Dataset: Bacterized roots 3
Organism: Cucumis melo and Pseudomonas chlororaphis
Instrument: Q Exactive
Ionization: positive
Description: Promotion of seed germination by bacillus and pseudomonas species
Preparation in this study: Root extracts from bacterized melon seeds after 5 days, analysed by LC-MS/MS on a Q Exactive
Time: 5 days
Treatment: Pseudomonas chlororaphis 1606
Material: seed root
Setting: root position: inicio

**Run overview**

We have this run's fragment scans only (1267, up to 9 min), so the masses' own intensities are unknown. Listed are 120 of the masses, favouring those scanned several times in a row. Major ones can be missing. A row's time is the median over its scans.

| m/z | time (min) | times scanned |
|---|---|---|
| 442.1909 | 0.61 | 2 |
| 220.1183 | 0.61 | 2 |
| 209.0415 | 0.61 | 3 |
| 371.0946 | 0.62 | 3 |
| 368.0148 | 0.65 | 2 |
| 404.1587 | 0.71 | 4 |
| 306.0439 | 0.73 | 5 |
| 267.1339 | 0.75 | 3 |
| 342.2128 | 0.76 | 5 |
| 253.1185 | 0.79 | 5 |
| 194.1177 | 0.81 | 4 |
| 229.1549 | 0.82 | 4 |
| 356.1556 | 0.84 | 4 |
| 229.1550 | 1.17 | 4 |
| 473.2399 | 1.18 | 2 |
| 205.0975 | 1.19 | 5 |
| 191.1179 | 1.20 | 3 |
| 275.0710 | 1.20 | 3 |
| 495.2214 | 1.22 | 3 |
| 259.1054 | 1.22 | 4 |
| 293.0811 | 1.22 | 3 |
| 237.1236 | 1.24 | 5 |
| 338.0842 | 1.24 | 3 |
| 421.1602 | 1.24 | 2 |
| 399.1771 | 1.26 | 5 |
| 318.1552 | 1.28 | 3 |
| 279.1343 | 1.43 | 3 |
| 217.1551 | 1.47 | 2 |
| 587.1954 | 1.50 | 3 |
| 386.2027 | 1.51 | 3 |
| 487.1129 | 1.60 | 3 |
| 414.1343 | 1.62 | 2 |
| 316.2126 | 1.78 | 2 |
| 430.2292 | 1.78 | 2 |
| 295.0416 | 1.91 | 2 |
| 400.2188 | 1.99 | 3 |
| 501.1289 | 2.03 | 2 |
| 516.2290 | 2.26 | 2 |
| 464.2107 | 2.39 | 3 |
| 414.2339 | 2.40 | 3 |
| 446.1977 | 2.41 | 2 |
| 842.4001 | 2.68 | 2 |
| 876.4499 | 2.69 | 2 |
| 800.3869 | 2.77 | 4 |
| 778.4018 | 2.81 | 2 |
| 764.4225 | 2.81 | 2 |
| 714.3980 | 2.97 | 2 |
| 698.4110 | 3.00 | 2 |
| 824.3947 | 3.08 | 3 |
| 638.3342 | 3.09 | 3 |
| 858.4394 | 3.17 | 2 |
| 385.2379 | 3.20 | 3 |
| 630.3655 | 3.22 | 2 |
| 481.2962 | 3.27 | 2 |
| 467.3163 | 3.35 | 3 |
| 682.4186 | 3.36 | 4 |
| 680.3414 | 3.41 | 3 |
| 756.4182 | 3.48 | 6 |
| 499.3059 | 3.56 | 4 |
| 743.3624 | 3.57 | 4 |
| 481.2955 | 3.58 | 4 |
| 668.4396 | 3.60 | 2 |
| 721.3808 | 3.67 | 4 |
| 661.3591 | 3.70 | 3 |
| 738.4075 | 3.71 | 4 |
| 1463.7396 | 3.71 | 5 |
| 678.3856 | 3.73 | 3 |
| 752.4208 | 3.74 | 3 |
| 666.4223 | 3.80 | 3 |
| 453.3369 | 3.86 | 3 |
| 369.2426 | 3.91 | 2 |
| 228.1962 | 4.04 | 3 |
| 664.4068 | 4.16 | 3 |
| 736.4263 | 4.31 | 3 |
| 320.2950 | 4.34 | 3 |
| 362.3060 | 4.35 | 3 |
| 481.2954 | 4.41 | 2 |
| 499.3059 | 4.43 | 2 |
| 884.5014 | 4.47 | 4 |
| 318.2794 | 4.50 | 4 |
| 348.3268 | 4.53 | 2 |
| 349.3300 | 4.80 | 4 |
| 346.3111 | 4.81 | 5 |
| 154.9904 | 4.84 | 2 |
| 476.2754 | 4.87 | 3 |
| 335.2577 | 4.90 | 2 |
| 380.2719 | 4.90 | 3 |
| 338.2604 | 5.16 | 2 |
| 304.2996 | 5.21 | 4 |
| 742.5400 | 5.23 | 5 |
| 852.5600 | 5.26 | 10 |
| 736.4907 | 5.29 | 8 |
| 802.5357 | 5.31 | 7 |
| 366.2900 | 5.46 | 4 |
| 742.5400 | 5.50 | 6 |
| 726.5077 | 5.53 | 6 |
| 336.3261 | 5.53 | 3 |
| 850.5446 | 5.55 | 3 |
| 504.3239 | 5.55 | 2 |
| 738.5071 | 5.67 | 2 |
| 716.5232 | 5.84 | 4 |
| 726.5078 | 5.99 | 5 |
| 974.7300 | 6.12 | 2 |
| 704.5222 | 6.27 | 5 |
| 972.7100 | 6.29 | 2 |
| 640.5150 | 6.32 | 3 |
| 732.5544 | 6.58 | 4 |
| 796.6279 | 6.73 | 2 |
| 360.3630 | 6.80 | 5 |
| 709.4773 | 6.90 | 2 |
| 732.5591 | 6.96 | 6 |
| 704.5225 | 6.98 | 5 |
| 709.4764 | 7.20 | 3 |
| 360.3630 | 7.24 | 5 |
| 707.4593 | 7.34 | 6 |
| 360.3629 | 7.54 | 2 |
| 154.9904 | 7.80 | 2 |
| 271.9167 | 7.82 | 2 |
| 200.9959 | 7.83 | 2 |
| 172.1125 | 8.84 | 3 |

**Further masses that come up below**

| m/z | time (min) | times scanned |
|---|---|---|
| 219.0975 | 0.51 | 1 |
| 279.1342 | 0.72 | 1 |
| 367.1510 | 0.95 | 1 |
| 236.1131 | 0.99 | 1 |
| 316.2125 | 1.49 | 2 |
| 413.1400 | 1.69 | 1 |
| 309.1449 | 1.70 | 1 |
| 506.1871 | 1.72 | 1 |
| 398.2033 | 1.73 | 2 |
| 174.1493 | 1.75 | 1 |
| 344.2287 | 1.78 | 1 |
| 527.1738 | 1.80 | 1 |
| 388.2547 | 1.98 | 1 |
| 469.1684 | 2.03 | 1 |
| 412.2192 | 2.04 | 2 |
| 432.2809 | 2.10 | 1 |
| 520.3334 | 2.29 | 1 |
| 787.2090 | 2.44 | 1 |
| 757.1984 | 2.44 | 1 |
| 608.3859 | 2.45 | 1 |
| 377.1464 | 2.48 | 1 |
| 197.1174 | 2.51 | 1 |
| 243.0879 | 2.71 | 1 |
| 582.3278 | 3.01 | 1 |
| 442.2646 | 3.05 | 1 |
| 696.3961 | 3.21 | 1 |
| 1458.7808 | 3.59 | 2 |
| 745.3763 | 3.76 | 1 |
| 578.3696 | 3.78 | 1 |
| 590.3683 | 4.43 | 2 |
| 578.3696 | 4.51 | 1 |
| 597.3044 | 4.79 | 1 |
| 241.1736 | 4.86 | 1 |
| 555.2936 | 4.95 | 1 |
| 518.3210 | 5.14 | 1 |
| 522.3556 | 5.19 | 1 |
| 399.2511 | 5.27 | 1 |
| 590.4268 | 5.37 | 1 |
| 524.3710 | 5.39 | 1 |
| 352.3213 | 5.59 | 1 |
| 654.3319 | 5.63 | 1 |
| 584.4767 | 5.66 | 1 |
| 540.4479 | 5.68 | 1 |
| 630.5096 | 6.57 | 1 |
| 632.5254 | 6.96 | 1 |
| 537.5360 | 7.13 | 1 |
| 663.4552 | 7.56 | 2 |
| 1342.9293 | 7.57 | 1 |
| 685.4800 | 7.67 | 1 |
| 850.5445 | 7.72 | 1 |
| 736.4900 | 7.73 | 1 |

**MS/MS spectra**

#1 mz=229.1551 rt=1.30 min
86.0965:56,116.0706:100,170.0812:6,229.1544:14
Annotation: [M+H]+ of C11H20N2O3; a weak lead is H-Ile-Pro-OH, CCC(C)C(N)C(=O)N1CCCC1C(=O)O or something close to it. Class: Carboxylic acids and derivatives.
Structure candidates for C11H20N2O3 [M+H]+, most likely first: H-Ile-Pro-OH, CCC(C)C(N)C(=O)N1CCCC1C(=O)O: 43%; Leucylproline, CC(C)CC(N)C(=O)N1CCCC1C(=O)O: 25%; not listed: 32%
Peak formulas, by exact mass: 86.0965 C5H12N+; 116.0706 C5H10NO2+; 170.0812 C8H12NO3+ (loss of C3H9N); 229.1544 C11H21N2O3+ precursor

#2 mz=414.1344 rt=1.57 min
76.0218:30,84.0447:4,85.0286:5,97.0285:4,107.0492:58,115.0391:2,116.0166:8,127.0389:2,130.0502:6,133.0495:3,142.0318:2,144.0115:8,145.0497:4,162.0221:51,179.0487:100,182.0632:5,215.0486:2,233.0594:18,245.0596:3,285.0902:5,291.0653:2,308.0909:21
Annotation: [M+H]+ of C17H23N3O7S; a weak lead is S-(4-Hydroxybenzyl)glutathione, NC(CCC(=O)NC(CSCc1ccc(O)cc1)C(=O)NCC(=O)O)C(=O)O or something close to it. Class: Carboxylic acids and derivatives.
Structure candidates for C17H23N3O7S [M+H]+, most likely first: S-(4-Hydroxybenzyl)glutathione, NC(CCC(=O)NC(CSCc1ccc(O)cc1)C(=O)NCC(=O)O)C(=O)O: 17%; NC(CCC(=O)NC(CSCc1ccccc1O)C(=O)NCC(=O)O)C(=O)O: 3%; not listed: 80%
Peak formulas, by exact mass: 76.0218 C2H6NS+; 85.0286 C4H5O2+; 107.0492 C7H7O+; 116.0166 C4H6NOS+; 130.0502 C5H8NO3+; 144.0115 C5H6NO2S+; 145.0497 C6H9O4+; 162.0221 C5H8NO3S+; 182.0632 C9H12NOS+; 285.0902 C12H17N2O4S+; 308.0909 C10H18N3O6S+

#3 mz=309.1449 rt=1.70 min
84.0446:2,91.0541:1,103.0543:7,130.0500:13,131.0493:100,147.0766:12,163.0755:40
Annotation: Level 2: C15H20N2O5 | [M+H]+ | COc1cc(C=CCNC(CCC(N)=O)C(=O)O)ccc1O.
Peak formulas, by exact mass: 84.0446 C4H6NO+; 103.0543 C8H7+; 130.0500 C5H8NO3+; 131.0493 C9H7O+; 147.0766 C5H11N2O3+; 163.0755 C10H11O2+

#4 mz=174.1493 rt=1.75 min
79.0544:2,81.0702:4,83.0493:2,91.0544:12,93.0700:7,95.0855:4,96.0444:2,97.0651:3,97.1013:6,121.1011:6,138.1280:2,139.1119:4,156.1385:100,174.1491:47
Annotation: [M+H]+ of C9H19NO2; best candidate, uncertain: 9-aminononanoic acid, NCCCCCCCCC(=O)O.
Structure candidates for C9H19NO2 [M+H]+, most likely first: 9-aminononanoic acid, NCCCCCCCCC(=O)O: 65%; not listed: 35%
Peak formulas, by exact mass: 91.0544 C7H7+; 93.0700 C7H9+; 97.1013 C7H13+ (loss of C2H7NO2); 121.1011 C9H13+ (loss of 2 H2O + NH3); 156.1385 C9H18NO+ (loss of H2O); 174.1491 C9H20NO2+ precursor

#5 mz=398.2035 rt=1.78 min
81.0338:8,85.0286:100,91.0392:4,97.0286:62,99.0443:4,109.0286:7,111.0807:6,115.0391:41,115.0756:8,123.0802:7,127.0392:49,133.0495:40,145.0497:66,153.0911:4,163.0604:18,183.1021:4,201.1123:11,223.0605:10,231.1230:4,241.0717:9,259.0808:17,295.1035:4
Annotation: [M+NH4]+ of C16H28O10; a weak lead is C=C(C)CCOC1OC(COC2OCC(O)C(O)C2O)C(O)C(O)C1O or something close to it. Class: Fatty Acyls.
Structure candidates for C16H28O10 [M+NH4]+, most likely first: C=C(C)CCOC1OC(COC2OCC(O)C(O)C2O)C(O)C(O)C1O: 8%; C=C(C)CCOC1OC(COC2OC(CO)C(O)C2O)C(O)C(O)C1O: 5%; CCC=CCOC1OC(COC2OCC(O)C(O)C2O)C(O)C(O)C1O: 5%; not listed: 82%
Peak formulas, by exact mass: 81.0338 C5H5O+; 85.0286 C4H5O2+; 97.0286 C5H5O2+; 99.0443 C5H7O2+; 109.0286 C6H5O2+; 111.0807 C7H11O+; 115.0391 C5H7O3+; 115.0756 C6H11O2+; 123.0802 C8H11O+; 127.0392 C6H7O3+; 133.0495 C5H9O4+; 145.0497 C6H9O4+; 163.0604 C6H11O5+; 183.1021 C10H15O3+; 201.1123 C10H17O4+; 295.1035 C11H19O9+

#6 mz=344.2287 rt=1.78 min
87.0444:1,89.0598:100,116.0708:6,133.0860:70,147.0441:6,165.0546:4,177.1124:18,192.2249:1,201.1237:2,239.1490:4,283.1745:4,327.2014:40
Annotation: Best structure, with high confidence: heptaethylene glycol, OCCOCCOCCOCCOCCOCCOCCO (C14H30O8, [M+NH4]+). Class: Organooxygen compounds.
Structure candidates for C14H30O8 [M+NH4]+, most likely first: heptaethylene glycol, OCCOCCOCCOCCOCCOCCOCCO: 95%; not listed: 5%
Peak formulas, by exact mass: 89.0598 C4H9O2+; 133.0860 C6H13O3+; 147.0441 C9H7O2+; 177.1124 C8H17O4+; 327.2014 C14H31O8+ (loss of NH3)

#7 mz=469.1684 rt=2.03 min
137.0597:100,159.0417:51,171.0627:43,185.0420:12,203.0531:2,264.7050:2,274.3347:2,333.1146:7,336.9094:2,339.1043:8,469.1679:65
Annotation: Likely CCC(C)(O)C(O)C(=O)OCc1ccc(OC2OC(CO)C(O)C(O)C2O)c(OC)c1 or a close isomer (C20H30O11, [M+Na]+). Class: Organooxygen compounds.
Structure candidates for C20H30O11 [M+Na]+, most likely first: CCC(C)(O)C(O)C(=O)OCc1ccc(OC2OC(CO)C(O)C(O)C2O)c(OC)c1: 23%; not listed: 77%
Peak formulas, by exact mass: 137.0597 C8H9O2+; 159.0417 C8H8NaO2+; 171.0627 C6H12NaO4+; 185.0420 C6H10NaO5+; 333.1146 C12H22NaO9+; 339.1043 C14H20NaO8+; 469.1679 C20H30NaO11+ precursor

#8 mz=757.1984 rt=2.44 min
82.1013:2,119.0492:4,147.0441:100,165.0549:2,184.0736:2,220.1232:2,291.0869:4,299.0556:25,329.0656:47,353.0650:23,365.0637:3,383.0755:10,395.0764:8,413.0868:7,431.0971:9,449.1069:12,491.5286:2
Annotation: Isoorientin 2''-[p-coumaroyl-(->6)-glucoside], O=C(C=Cc1ccc(O)cc1)OCC1OC(OC2C(c3c(O)cc4oc(-c5ccc(O)c(O)c5)cc(=O)c4c3O)OC(CO)C(O)C2O)C(O)C(O)C1O or a close isomer (C36H36O18, [M+H]+). Class: Flavonoids.
Structure candidates for C36H36O18 [M+H]+, most likely first: Isoorientin 2''-[p-coumaroyl-(->6)-glucoside], O=C(C=Cc1ccc(O)cc1)OCC1OC(OC2C(c3c(O)cc4oc(-c5ccc(O)c(O)c5)cc(=O)c4c3O)OC(CO)C(O)C2O)C(O)C(O)C1O: 10%; O=C(C=Cc1ccc(O)cc1)OCC1OC(Oc2cc3oc(-c4ccc(O)c(O)c4)cc(=O)c3c(O)c2C2OC(CO)C(O)C(O)C2O)C(O)C(O)C1O (in silico): 7%; not listed: 83%
Peak formulas, by exact mass: 119.0492 C8H7O+; 147.0441 C9H7O2+; 291.0869 C15H15O6+; 299.0556 C16H11O6+; 329.0656 C17H13O7+; 353.0650 C19H13O7+; 383.0755 C20H15O8+; 395.0764 C21H15O8+; 413.0868 C21H17O9+; 431.0971 C21H19O10+; 449.1069 C21H21O11+

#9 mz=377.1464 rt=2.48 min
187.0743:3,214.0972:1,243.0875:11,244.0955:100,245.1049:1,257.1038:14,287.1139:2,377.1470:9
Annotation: [M+H]+ of C17H20N4O6; best candidate, uncertain: Riboflavin, Cc1cc2nc3c(=O)[nH]c(=O)nc-3n(CC(O)C(O)C(O)CO)c2cc1C. A better scan would help confirm this.
Structure candidates for C17H20N4O6 [M+H]+, most likely first: Riboflavin, Cc1cc2nc3c(=O)[nH]c(=O)nc-3n(CC(O)C(O)C(O)CO)c2cc1C: 67%; not listed: 33%
Peak formulas, by exact mass: 244.0955 C12H12N4O2+•; 257.1038 C13H13N4O2+; 377.1470 C17H21N4O6+ precursor

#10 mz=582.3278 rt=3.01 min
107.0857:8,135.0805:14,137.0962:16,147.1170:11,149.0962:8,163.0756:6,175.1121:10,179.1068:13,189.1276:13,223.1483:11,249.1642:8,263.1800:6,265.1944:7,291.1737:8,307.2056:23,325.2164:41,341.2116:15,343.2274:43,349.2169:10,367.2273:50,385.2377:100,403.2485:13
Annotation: [M+NH4]+ of C30H44O10; a weak lead is CC(=O)C1C(O)CC2(C)C3CC=C4C(CC(OC5OC(CO)C(O)C(O)C5O)C(=O)C4(C)C)C3(C)C(=O)CC12C or something close to it. Class: Steroids and steroid derivatives.
Structure candidates for C30H44O10 [M+NH4]+, most likely first: CC(=O)C1C(O)CC2(C)C3CC=C4C(CC(OC5OC(CO)C(O)C(O)C5O)C(=O)C4(C)C)C3(C)C(=O)CC12C: 39%; not listed: 61%
Peak formulas, by exact mass: 107.0857 C8H11+; 135.0805 C9H11O+; 137.0962 C9H13O+; 147.1170 C11H15+; 149.0962 C10H13O+; 163.0756 C10H11O2+; 175.1121 C12H15O+; 179.1068 C11H15O2+; 189.1276 C13H17O+; 223.1483 C17H19+; 249.1642 C19H21+; 263.1800 C20H23+; 265.1944 C20H25+; 291.1737 C21H23O+; 307.2056 C22H27O+; 325.2164 C22H29O2+; 341.2116 C22H29O3+; 343.2274 C22H31O3+; 385.2377 C24H33O4+; 403.2485 C24H35O5+

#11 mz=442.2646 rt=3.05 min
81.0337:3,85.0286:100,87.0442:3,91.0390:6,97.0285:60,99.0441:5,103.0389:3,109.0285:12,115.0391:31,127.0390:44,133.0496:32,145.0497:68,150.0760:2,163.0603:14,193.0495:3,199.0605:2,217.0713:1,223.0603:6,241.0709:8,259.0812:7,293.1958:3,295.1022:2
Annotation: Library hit: 2-octoxy-6-[[(2S,3R,4S,5R)-3,4,5-trihydroxyoxan-2-yl]oxymethyl]oxane-3,4,5-triol; C19H36O10; [M+NH4]+; CCCCCCCCOC1OC(COC2OCC(O)C(O)C2O)C(O)C(O)C1O. No standard was run, so an isomer is possible. Belongs to Lipids and lipid-like molecules > Fatty Acyls.
Peak formulas, by exact mass: 85.0286 C4H5O2+; 87.0442 C4H7O2+; 91.0390 C3H7O3+; 97.0285 C5H5O2+; 99.0441 C5H7O2+; 103.0389 C4H7O3+; 109.0285 C6H5O2+; 115.0391 C5H7O3+; 127.0390 C6H7O3+; 133.0496 C5H9O4+; 145.0497 C6H9O4+; 150.0760 C5H12NO4+; 163.0603 C6H11O5+; 193.0495 C10H9O4+; 199.0605 C9H11O5+; 217.0713 C9H13O6+; 223.0603 C11H11O5+; 241.0709 C11H13O6+; 293.1958 C14H29O6+

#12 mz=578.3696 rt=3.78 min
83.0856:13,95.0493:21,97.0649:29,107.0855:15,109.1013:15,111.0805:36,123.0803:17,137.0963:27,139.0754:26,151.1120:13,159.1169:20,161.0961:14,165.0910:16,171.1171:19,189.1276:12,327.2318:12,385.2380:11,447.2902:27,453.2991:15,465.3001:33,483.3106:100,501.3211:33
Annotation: Tentative: Cucurbitacin q1 (C32H48O8, [M+NH4]+), CC(=O)OC(C)(C)C=CC(=O)C(C)(O)C1C(O)CC2(C)C3CC=C4C(CC(O)C(O)C4(C)C)C3(C)C(=O)CC12C, or a close isomer. Class: Lipids and lipid-like molecules / Steroids and steroid derivatives.
Peak formulas, by exact mass: 95.0493 C6H7O+; 97.0649 C6H9O+; 107.0855 C8H11+; 109.1013 C8H13+; 111.0805 C7H11O+; 123.0803 C8H11O+; 137.0963 C9H13O+; 139.0754 C8H11O2+; 151.1120 C10H15O+; 159.1169 C12H15+; 161.0961 C11H13O+; 171.1171 C13H15+; 327.2318 C22H31O2+; 447.2902 C30H39O3+; 465.3001 C30H41O4+; 483.3106 C30H43O5+; 501.3211 C30H45O6+ (loss of C2H7NO2)

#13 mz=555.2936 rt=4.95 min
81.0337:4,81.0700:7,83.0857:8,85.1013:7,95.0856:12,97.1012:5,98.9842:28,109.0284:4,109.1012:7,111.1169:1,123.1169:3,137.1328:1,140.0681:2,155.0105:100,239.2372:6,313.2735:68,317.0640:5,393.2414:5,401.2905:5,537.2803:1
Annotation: Probably LPI 16:0, C25H49O12P, as [M+H-H2O]+.
Peak formulas, by exact mass: 81.0337 C5H5O+; 81.0700 C6H9+; 83.0857 C6H11+; 85.1013 C6H13+; 95.0856 C7H11+; 97.1012 C7H13+; 98.9842 H4O4P+; 109.1012 C8H13+; 155.0105 C3H8O5P+; 239.2372 C16H31O+; 313.2735 C19H37O3+; 317.0640 C9H18O10P+; 393.2414 C19H38O6P+; 401.2905 C22H41O6+

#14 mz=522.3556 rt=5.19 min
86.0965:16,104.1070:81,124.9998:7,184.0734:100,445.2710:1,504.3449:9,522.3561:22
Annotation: Fragments are those of a lysophosphatidylcholine. Mass fits LPC 18:1, C26H52NO7P, as [M+H]+.
Peak formulas, by exact mass: 86.0965 C5H12N+; 104.1070 C5H14NO+; 124.9998 C2H6O4P+; 184.0734 C5H15NO4P+; 504.3449 C26H51NO6P+ (loss of H2O); 522.3561 C26H53NO7P+ precursor

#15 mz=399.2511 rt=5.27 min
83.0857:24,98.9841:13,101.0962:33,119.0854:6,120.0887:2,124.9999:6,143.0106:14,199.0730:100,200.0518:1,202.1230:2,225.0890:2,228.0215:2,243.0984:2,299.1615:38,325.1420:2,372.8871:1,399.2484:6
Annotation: [M+H]+ of Tri(butoxyethyl)phosphate (C18H39O7P); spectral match. CCCCOCCOP(=O)(OCCOCCCC)OCCOCCCC. Class: Organic acids and derivatives > Organic phosphoric acids and derivatives.
Peak formulas, by exact mass: 83.0857 C6H11+; 98.9841 H4O4P+; 101.0962 C6H13O+; 124.9999 C2H6O4P+; 143.0106 C2H8O5P+; 199.0730 C6H16O5P+; 225.0890 C8H18O5P+; 243.0984 C8H20O6P+; 299.1615 C12H28O6P+; 399.2484 C18H40O7P+ precursor

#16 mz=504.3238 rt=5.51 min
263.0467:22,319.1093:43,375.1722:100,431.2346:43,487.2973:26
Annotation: [M+NH4]+ of C29H43O4P; best candidate, uncertain: CC(C)(C)c1cc2c(c(C(C)(C)C)c1)OP(=O)(O)Oc1c(cc(C(C)(C)C)cc1C(C)(C)C)C2.
Structure candidates for C29H43O4P [M+NH4]+, most likely first: CC(C)(C)c1cc2c(c(C(C)(C)C)c1)OP(=O)(O)Oc1c(cc(C(C)(C)C)cc1C(C)(C)C)C2: 63%; not listed: 37%
Peak formulas, by exact mass: 263.0467 C13H12O4P+; 319.1093 C17H20O4P+; 375.1722 C21H28O4P+; 431.2346 C25H36O4P+ (loss of C4H11N); 487.2973 C29H44O4P+ (loss of NH3)

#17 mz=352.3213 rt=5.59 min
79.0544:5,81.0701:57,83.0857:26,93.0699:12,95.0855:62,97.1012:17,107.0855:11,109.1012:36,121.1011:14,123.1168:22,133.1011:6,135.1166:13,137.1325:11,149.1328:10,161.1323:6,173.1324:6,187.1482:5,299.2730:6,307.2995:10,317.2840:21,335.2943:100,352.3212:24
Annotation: A weak lead: FA 22:3, C22H38O2, [M+NH4]+.
Peak formulas, by exact mass: 79.0544 C6H7+; 81.0701 C6H9+; 83.0857 C6H11+; 93.0699 C7H9+; 95.0855 C7H11+; 97.1012 C7H13+; 107.0855 C8H11+; 109.1012 C8H13+; 121.1011 C9H13+; 123.1168 C9H15+; 133.1011 C10H13+; 135.1166 C10H15+; 137.1325 C10H17+; 149.1328 C11H17+; 161.1323 C12H17+; 173.1324 C13H17+; 187.1482 C14H19+; 299.2730 C22H35+ (loss of 2 H2O + NH3); 307.2995 C21H39O+ (loss of CH3NO); 317.2840 C22H37O+ (loss of H2O + NH3); 335.2943 C22H39O2+ (loss of NH3); 352.3212 C22H42NO2+ precursor

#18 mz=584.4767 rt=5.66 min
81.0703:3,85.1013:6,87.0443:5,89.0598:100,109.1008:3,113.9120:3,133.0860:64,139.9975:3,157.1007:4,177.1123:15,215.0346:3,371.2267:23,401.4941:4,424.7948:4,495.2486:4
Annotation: [M+NH4]+ of C30H62O9; a weak lead is CCCCCCCCCCCCCCOCCOCCOCCOCCOCCOCCOCCOCCO or something close to it. Class: Organooxygen compounds.
Peak formulas, by exact mass: 85.1013 C6H13+; 87.0443 C4H7O2+; 89.0598 C4H9O2+; 133.0860 C6H13O3+; 177.1123 C8H17O4+; 371.2267 C16H35O9+

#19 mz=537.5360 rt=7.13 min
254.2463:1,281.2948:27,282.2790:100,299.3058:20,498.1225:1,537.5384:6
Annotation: Likely N-[2-(hexadecanoylamino)ethyl]hexadecanamide, CCCCCCCCCCCCCCCC(=O)NCCNC(=O)CCCCCCCCCCCCCCC or a close isomer (C34H68N2O2, [M+H]+). Class: Fatty Acyls.
Peak formulas, by exact mass: 281.2948 C18H37N2+; 282.2790 C18H36NO+; 299.3058 C18H39N2O+; 537.5384 C34H69N2O2+ precursor

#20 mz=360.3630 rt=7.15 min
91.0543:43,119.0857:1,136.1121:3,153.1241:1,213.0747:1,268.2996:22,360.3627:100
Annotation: Cetalkonium, CCCCCCCCCCCCCCCC[N+](C)(C)Cc1ccccc1 or a close isomer (C25H46N, [M]+). Class: Benzene and substituted derivatives.
Peak formulas, by exact mass: 91.0543 C7H7+; 136.1121 C9H14N+; 268.2996 C18H38N+ (loss of C7H8); 360.3627 C25H46N+ precursor

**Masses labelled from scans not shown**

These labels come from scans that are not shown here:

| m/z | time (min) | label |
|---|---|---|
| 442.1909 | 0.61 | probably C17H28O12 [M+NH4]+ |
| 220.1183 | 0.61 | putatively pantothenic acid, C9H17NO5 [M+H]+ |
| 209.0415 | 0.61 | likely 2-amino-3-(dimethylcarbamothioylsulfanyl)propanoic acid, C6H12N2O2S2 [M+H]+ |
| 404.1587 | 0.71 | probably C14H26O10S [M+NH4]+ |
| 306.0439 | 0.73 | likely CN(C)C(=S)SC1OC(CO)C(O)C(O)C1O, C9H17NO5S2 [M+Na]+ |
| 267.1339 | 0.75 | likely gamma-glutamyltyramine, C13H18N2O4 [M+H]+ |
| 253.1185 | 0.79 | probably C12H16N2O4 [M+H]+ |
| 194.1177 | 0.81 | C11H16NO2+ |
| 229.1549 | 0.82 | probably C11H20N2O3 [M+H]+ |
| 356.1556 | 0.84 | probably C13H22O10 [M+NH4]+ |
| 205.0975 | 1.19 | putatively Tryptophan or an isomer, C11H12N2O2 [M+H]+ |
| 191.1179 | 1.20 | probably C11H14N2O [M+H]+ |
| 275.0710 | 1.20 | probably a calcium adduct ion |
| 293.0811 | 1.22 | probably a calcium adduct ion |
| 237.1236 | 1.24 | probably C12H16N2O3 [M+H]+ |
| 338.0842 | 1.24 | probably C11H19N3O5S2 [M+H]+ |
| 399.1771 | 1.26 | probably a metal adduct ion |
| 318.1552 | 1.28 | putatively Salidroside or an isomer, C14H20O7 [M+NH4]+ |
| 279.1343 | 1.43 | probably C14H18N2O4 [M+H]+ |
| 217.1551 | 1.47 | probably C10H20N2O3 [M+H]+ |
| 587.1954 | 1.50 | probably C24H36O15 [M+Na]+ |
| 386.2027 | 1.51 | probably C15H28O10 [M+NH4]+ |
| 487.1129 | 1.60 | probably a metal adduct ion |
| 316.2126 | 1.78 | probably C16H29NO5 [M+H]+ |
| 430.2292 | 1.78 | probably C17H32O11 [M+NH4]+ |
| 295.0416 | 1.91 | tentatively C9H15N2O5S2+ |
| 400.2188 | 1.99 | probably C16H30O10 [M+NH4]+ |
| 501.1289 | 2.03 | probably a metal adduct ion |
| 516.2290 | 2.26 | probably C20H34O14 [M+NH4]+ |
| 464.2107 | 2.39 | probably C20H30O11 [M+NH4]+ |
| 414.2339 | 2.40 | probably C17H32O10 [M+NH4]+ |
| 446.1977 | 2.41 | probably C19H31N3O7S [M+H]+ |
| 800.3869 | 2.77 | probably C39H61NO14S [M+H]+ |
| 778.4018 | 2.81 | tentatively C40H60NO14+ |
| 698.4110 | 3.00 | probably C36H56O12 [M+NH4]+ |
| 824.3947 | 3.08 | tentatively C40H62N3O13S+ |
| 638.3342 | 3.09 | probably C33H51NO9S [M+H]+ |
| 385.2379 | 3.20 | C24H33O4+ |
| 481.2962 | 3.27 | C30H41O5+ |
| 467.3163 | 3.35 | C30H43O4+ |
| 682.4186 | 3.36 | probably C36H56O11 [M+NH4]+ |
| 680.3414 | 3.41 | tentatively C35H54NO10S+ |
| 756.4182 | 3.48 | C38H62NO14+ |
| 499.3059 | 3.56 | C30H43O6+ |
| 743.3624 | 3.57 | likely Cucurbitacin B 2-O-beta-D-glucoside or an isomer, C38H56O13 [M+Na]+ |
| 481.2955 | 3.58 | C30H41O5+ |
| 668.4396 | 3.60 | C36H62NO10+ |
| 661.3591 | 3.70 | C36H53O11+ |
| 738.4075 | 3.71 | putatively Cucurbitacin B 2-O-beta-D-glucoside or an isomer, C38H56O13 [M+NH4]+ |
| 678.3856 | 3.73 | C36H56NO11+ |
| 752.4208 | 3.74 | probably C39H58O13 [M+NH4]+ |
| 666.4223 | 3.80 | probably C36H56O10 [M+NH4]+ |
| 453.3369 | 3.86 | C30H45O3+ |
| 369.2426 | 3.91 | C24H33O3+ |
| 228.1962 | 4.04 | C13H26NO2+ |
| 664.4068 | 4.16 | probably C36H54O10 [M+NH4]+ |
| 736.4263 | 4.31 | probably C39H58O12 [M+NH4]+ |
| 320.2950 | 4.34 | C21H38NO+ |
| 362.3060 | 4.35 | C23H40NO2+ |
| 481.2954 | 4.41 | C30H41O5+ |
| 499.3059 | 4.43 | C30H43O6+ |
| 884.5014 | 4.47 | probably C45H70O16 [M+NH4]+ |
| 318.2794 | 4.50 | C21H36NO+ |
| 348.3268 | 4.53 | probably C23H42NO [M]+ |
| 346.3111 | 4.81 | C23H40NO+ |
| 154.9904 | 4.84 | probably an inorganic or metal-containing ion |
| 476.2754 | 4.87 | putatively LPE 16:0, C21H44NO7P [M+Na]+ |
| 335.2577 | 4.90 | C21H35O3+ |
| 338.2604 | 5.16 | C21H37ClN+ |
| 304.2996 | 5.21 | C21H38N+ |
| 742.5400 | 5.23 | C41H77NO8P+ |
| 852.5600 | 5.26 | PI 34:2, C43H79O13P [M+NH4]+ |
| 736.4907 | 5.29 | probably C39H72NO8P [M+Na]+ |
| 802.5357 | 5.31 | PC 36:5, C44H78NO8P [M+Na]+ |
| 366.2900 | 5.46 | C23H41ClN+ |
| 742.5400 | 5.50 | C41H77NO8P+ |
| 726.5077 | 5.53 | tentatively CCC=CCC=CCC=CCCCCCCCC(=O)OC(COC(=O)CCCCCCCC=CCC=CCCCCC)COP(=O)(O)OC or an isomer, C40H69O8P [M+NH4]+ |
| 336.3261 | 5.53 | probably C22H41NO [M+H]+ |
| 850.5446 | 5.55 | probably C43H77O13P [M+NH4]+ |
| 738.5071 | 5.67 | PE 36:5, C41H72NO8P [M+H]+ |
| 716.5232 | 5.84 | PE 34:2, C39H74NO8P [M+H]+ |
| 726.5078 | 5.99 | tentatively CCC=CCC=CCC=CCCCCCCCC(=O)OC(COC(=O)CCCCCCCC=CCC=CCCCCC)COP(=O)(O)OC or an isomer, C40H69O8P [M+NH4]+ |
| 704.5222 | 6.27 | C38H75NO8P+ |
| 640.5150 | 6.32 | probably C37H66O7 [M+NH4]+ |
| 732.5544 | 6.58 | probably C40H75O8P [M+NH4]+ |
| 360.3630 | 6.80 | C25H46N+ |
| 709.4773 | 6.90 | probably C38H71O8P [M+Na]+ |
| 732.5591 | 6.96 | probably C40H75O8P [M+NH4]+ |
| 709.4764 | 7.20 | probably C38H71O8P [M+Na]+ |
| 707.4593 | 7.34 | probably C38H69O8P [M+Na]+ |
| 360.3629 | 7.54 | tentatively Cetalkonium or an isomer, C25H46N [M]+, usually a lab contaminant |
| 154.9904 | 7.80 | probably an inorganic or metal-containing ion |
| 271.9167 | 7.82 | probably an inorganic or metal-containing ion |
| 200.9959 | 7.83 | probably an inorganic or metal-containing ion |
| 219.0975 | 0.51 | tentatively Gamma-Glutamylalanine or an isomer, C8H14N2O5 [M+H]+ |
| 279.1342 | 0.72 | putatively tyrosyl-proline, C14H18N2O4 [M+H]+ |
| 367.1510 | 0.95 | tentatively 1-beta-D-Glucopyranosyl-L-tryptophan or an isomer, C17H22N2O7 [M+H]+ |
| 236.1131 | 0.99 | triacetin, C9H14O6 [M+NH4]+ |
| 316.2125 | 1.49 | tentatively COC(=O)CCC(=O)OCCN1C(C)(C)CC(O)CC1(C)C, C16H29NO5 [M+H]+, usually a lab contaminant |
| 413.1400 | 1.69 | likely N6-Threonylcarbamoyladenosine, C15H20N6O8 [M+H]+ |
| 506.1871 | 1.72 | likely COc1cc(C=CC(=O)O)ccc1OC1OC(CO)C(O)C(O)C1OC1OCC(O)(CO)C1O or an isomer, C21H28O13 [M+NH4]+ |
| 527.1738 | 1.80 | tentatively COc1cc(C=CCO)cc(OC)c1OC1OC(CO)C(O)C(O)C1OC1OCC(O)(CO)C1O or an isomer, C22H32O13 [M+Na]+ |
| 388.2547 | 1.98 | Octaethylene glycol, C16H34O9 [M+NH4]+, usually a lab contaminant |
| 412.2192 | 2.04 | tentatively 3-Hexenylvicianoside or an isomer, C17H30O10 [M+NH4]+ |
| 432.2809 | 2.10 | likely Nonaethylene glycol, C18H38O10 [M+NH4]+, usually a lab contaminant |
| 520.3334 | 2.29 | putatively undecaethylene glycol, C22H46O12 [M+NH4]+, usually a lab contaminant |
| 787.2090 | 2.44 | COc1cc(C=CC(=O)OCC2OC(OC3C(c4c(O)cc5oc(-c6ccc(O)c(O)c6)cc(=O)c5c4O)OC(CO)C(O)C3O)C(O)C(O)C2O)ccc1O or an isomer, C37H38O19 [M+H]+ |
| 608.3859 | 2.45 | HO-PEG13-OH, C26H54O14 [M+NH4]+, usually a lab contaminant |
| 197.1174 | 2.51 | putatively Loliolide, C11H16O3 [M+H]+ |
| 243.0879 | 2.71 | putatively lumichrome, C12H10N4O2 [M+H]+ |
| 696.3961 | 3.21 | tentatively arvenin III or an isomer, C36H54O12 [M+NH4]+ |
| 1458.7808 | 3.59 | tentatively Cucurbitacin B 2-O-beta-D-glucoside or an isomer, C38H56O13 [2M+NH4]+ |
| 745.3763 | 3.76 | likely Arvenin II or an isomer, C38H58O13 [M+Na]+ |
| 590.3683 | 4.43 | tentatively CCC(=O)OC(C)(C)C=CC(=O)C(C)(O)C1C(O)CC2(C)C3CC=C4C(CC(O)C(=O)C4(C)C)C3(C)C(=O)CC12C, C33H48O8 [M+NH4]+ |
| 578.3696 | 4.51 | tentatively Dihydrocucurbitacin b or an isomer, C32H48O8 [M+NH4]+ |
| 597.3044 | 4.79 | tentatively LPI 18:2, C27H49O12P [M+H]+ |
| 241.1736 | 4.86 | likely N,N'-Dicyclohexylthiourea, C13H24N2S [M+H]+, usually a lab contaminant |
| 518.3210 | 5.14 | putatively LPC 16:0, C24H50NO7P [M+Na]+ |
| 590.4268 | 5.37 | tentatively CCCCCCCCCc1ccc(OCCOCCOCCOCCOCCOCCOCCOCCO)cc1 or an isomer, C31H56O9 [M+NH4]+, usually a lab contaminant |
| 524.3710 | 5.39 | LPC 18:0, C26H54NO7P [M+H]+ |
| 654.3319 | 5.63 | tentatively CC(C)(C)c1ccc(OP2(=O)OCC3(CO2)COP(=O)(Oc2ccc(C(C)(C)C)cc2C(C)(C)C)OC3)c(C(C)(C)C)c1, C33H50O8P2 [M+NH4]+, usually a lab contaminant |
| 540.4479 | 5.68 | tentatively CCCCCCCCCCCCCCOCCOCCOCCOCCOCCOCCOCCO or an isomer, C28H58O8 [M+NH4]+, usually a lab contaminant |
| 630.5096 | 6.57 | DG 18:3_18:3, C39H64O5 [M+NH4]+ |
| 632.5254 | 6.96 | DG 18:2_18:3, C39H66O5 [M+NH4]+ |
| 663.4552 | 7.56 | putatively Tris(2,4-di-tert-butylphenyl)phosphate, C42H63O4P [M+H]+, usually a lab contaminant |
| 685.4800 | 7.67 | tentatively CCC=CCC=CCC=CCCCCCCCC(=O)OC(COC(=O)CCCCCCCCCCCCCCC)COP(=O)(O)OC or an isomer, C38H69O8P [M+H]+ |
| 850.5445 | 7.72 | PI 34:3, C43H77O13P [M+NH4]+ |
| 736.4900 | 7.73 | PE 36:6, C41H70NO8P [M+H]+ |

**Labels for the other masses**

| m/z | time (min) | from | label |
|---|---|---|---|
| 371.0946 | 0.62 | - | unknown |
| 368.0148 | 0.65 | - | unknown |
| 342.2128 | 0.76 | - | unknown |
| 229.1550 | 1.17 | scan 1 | tentatively H-Ile-Pro-OH or an isomer, C11H20N2O3 [M+H]+ |
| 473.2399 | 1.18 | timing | probably [2M+H]+ of the molecule that gives 237.1236 (C12H16N2O3) |
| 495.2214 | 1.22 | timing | probably [2M+Na]+ of the molecule that gives 237.1236 (C12H16N2O3) |
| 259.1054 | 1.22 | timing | probably [M+Na]+ of the molecule that gives 237.1236 (C12H16N2O3) |
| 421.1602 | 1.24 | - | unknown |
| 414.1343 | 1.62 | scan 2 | tentatively S-(4-Hydroxybenzyl)glutathione or an isomer, C17H23N3O7S [M+H]+ |
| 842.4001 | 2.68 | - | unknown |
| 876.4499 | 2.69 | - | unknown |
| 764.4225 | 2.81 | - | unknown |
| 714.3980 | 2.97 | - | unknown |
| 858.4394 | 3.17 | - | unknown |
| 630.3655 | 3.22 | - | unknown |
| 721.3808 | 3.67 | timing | probably [M+H]+ of the molecule that gives 738.4075 (putatively Cucurbitacin B 2-O-beta-D-glucoside or an isomer) |
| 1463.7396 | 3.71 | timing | probably [2M+Na]+ of the molecule that gives 738.4075 (putatively Cucurbitacin B 2-O-beta-D-glucoside or an isomer) |
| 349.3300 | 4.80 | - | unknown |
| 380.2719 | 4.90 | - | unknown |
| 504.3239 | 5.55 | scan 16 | tentatively CC(C)(C)c1cc2c(c(C(C)(C)C)c1)OP(=O)(O)Oc1c(cc(C(C)(C)C)cc1C(C)(C)C)C2, C29H43O4P [M+NH4]+, usually a lab contaminant |
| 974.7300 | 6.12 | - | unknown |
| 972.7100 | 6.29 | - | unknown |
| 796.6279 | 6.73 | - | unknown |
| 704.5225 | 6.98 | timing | probably [M+NH4]+ of the molecule that gives 709.4773 (C38H71O8P) |
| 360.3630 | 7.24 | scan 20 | Cetalkonium or an isomer, C25H46N [M]+, usually a lab contaminant |
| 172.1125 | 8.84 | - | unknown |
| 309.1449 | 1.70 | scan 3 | putatively COc1cc(C=CCNC(CCC(N)=O)C(=O)O)ccc1O, C15H20N2O5 [M+H]+ |
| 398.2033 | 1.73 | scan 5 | tentatively C=C(C)CCOC1OC(COC2OCC(O)C(O)C2O)C(O)C(O)C1O or an isomer, C16H28O10 [M+NH4]+ |
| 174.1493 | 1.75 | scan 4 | tentatively 9-aminononanoic acid, C9H19NO2 [M+H]+ |
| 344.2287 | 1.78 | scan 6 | heptaethylene glycol, C14H30O8 [M+NH4]+, usually a lab contaminant |
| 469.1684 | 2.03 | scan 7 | likely CCC(C)(O)C(O)C(=O)OCc1ccc(OC2OC(CO)C(O)C(O)C2O)c(OC)c1 or an isomer, C20H30O11 [M+Na]+ |
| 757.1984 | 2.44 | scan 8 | Isoorientin 2''-[p-coumaroyl-(->6)-glucoside] or an isomer, C36H36O18 [M+H]+ |
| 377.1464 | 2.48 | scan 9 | tentatively Riboflavin, C17H20N4O6 [M+H]+ |
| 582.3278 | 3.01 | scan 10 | tentatively CC(=O)C1C(O)CC2(C)C3CC=C4C(CC(OC5OC(CO)C(O)C(O)C5O)C(=O)C4(C)C)C3(C)C(=O)CC12C or an isomer, C30H44O10 [M+NH4]+ |
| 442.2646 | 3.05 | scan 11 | putatively 2-octoxy-6-[[(2S,3R,4S,5R)-3,4,5-trihydroxyoxan-2-yl]oxymethyl]oxane-3,4,5-triol or an isomer, C19H36O10 [M+NH4]+ |
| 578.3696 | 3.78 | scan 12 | tentatively Cucurbitacin q1 or an isomer, C32H48O8 [M+NH4]+ |
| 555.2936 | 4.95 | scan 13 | likely LPI 16:0, C25H49O12P [M+H-H2O]+ |
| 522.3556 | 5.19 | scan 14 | LPC 18:1, C26H52NO7P [M+H]+ |
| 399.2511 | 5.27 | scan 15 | putatively Tri(butoxyethyl)phosphate, C18H39O7P [M+H]+, usually a lab contaminant |
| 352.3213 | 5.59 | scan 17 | tentatively FA 22:3, C22H38O2 [M+NH4]+ |
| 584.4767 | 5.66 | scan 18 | tentatively CCCCCCCCCCCCCCOCCOCCOCCOCCOCCOCCOCCOCCO or an isomer, C30H62O9 [M+NH4]+, usually a lab contaminant |
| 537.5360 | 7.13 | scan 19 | likely N-[2-(hexadecanoylamino)ethyl]hexadecanamide or an isomer, C34H68N2O2 [M+H]+, usually a lab contaminant |
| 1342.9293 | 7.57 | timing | probably [2M+NH4]+ of the molecule that gives 663.4552 (putatively Tris(2,4-di-tert-butylphenyl)phosphate), usually a lab contaminant |

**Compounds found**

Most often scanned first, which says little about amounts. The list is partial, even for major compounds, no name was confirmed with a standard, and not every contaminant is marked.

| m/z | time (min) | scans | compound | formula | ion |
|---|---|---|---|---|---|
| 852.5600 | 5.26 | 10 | PI 34:2 | C43H79O13P | [M+NH4]+ |
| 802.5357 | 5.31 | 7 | PC 36:5 | C44H78NO8P | [M+Na]+ |
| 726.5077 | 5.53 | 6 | tentatively CCC=CCC=CCC=CCCCCCCCC(=O)OC(COC(=O)CCCCCCCC=CCC=CCCCCC)COP(=O)(O)OC or an isomer | C40H69O8P | [M+NH4]+ |
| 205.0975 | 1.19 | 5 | putatively Tryptophan or an isomer | C11H12N2O2 | [M+H]+ |
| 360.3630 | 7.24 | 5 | Cetalkonium or an isomer, usually a lab contaminant | C25H46N | [M]+ |
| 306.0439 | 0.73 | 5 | likely CN(C)C(=S)SC1OC(CO)C(O)C(O)C1O | C9H17NO5S2 | [M+Na]+ |
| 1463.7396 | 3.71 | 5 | putatively Cucurbitacin B 2-O-beta-D-glucoside or an isomer | C38H56O13 | probably [2M+Na]+ |
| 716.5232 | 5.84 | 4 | PE 34:2 | C39H74NO8P | [M+H]+ |
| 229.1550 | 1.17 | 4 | tentatively H-Ile-Pro-OH or an isomer | C11H20N2O3 | [M+H]+ |
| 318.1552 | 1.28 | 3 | putatively Salidroside or an isomer | C14H20O7 | [M+NH4]+ |
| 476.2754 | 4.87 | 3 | putatively LPE 16:0 | C21H44NO7P | [M+Na]+ |
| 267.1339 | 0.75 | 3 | likely gamma-glutamyltyramine | C13H18N2O4 | [M+H]+ |
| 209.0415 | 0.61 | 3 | likely 2-amino-3-(dimethylcarbamothioylsulfanyl)propanoic acid | C6H12N2O2S2 | [M+H]+ |
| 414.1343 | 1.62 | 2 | tentatively S-(4-Hydroxybenzyl)glutathione or an isomer | C17H23N3O7S | [M+H]+ |
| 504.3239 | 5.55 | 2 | tentatively CC(C)(C)c1cc2c(c(C(C)(C)C)c1)OP(=O)(O)Oc1c(cc(C(C)(C)C)cc1C(C)(C)C)C2, usually a lab contaminant | C29H43O4P | [M+NH4]+ |
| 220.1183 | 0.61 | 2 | putatively pantothenic acid | C9H17NO5 | [M+H]+ |
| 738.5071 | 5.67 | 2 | PE 36:5 | C41H72NO8P | [M+H]+ |
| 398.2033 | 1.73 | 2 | tentatively C=C(C)CCOC1OC(COC2OCC(O)C(O)C2O)C(O)C(O)C1O or an isomer | C16H28O10 | [M+NH4]+ |
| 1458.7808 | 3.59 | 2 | tentatively Cucurbitacin B 2-O-beta-D-glucoside or an isomer | C38H56O13 | [2M+NH4]+ |
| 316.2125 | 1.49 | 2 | tentatively COC(=O)CCC(=O)OCCN1C(C)(C)CC(O)CC1(C)C, usually a lab contaminant | C16H29NO5 | [M+H]+ |
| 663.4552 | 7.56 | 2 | putatively Tris(2,4-di-tert-butylphenyl)phosphate, usually a lab contaminant | C42H63O4P | [M+H]+ |
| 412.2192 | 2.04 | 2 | tentatively 3-Hexenylvicianoside or an isomer | C17H30O10 | [M+NH4]+ |
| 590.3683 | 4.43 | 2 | tentatively CCC(=O)OC(C)(C)C=CC(=O)C(C)(O)C1C(O)CC2(C)C3CC=C4C(CC(O)C(=O)C4(C)C)C3(C)C(=O)CC12C | C33H48O8 | [M+NH4]+ |
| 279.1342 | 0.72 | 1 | putatively tyrosyl-proline | C14H18N2O4 | [M+H]+ |
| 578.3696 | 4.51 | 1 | tentatively Dihydrocucurbitacin b or an isomer | C32H48O8 | [M+NH4]+ |
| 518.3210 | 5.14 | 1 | putatively LPC 16:0 | C24H50NO7P | [M+Na]+ |
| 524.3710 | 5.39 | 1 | LPC 18:0 | C26H54NO7P | [M+H]+ |
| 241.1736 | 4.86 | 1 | likely N,N'-Dicyclohexylthiourea, usually a lab contaminant | C13H24N2S | [M+H]+ |
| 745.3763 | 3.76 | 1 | likely Arvenin II or an isomer | C38H58O13 | [M+Na]+ |
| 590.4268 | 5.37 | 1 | tentatively CCCCCCCCCc1ccc(OCCOCCOCCOCCOCCOCCOCCOCCO)cc1 or an isomer, usually a lab contaminant | C31H56O9 | [M+NH4]+ |
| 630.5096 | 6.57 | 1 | DG 18:3_18:3 | C39H64O5 | [M+NH4]+ |
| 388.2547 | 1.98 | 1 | Octaethylene glycol, usually a lab contaminant | C16H34O9 | [M+NH4]+ |
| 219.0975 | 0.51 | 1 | tentatively Gamma-Glutamylalanine or an isomer | C8H14N2O5 | [M+H]+ |
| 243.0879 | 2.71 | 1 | putatively lumichrome | C12H10N4O2 | [M+H]+ |
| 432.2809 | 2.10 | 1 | likely Nonaethylene glycol, usually a lab contaminant | C18H38O10 | [M+NH4]+ |
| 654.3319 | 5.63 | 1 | tentatively CC(C)(C)c1ccc(OP2(=O)OCC3(CO2)COP(=O)(Oc2ccc(C(C)(C)C)cc2C(C)(C)C)OC3)c(C(C)(C)C)c1, usually a lab contaminant | C33H50O8P2 | [M+NH4]+ |
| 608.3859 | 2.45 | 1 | HO-PEG13-OH, usually a lab contaminant | C26H54O14 | [M+NH4]+ |
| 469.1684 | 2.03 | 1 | likely CCC(C)(O)C(O)C(=O)OCc1ccc(OC2OC(CO)C(O)C(O)C2O)c(OC)c1 or an isomer | C20H30O11 | [M+Na]+ |
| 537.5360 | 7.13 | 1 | likely N-[2-(hexadecanoylamino)ethyl]hexadecanamide or an isomer, usually a lab contaminant | C34H68N2O2 | [M+H]+ |
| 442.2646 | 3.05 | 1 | putatively 2-octoxy-6-[[(2S,3R,4S,5R)-3,4,5-trihydroxyoxan-2-yl]oxymethyl]oxane-3,4,5-triol or an isomer | C19H36O10 | [M+NH4]+ |
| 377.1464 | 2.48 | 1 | tentatively Riboflavin | C17H20N4O6 | [M+H]+ |
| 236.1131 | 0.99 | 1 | triacetin | C9H14O6 | [M+NH4]+ |
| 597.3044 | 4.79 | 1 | tentatively LPI 18:2 | C27H49O12P | [M+H]+ |
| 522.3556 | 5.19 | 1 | LPC 18:1 | C26H52NO7P | [M+H]+ |
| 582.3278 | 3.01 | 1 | tentatively CC(=O)C1C(O)CC2(C)C3CC=C4C(CC(OC5OC(CO)C(O)C(O)C5O)C(=O)C4(C)C)C3(C)C(=O)CC12C or an isomer | C30H44O10 | [M+NH4]+ |
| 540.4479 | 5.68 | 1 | tentatively CCCCCCCCCCCCCCOCCOCCOCCOCCOCCOCCOCCO or an isomer, usually a lab contaminant | C28H58O8 | [M+NH4]+ |
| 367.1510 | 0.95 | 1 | tentatively 1-beta-D-Glucopyranosyl-L-tryptophan or an isomer | C17H22N2O7 | [M+H]+ |
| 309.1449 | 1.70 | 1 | putatively COc1cc(C=CCNC(CCC(N)=O)C(=O)O)ccc1O | C15H20N2O5 | [M+H]+ |
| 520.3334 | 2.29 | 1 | putatively undecaethylene glycol, usually a lab contaminant | C22H46O12 | [M+NH4]+ |
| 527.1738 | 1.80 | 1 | tentatively COc1cc(C=CCO)cc(OC)c1OC1OC(CO)C(O)C(O)C1OC1OCC(O)(CO)C1O or an isomer | C22H32O13 | [M+Na]+ |
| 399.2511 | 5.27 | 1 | putatively Tri(butoxyethyl)phosphate, usually a lab contaminant | C18H39O7P | [M+H]+ |
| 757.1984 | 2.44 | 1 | Isoorientin 2''-[p-coumaroyl-(->6)-glucoside] or an isomer | C36H36O18 | [M+H]+ |
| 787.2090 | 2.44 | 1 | COc1cc(C=CC(=O)OCC2OC(OC3C(c4c(O)cc5oc(-c6ccc(O)c(O)c6)cc(=O)c5c4O)OC(CO)C(O)C3O)C(O)C(O)C2O)ccc1O or an isomer | C37H38O19 | [M+H]+ |
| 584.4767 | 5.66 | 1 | tentatively CCCCCCCCCCCCCCOCCOCCOCCOCCOCCOCCOCCOCCO or an isomer, usually a lab contaminant | C30H62O9 | [M+NH4]+ |
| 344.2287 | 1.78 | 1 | heptaethylene glycol, usually a lab contaminant | C14H30O8 | [M+NH4]+ |
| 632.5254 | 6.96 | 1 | DG 18:2_18:3 | C39H66O5 | [M+NH4]+ |
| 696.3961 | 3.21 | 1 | tentatively arvenin III or an isomer | C36H54O12 | [M+NH4]+ |
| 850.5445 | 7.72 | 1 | PI 34:3 | C43H77O13P | [M+NH4]+ |
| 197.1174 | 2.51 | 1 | putatively Loliolide | C11H16O3 | [M+H]+ |
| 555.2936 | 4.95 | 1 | likely LPI 16:0 | C25H49O12P | [M+H-H2O]+ |
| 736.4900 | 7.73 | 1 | PE 36:6 | C41H70NO8P | [M+H]+ |
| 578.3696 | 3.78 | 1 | tentatively Cucurbitacin q1 or an isomer | C32H48O8 | [M+NH4]+ |
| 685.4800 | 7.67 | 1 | tentatively CCC=CCC=CCC=CCCCCCCCC(=O)OC(COC(=O)CCCCCCCCCCCCCCC)COP(=O)(O)OC or an isomer | C38H69O8P | [M+H]+ |
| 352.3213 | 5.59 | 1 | tentatively FA 22:3 | C22H38O2 | [M+NH4]+ |
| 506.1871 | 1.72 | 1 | likely COc1cc(C=CC(=O)O)ccc1OC1OC(CO)C(O)C(O)C1OC1OCC(O)(CO)C1O or an isomer | C21H28O13 | [M+NH4]+ |
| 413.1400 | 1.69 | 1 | likely N6-Threonylcarbamoyladenosine | C15H20N6O8 | [M+H]+ |
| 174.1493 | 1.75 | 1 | tentatively 9-aminononanoic acid | C9H19NO2 | [M+H]+ |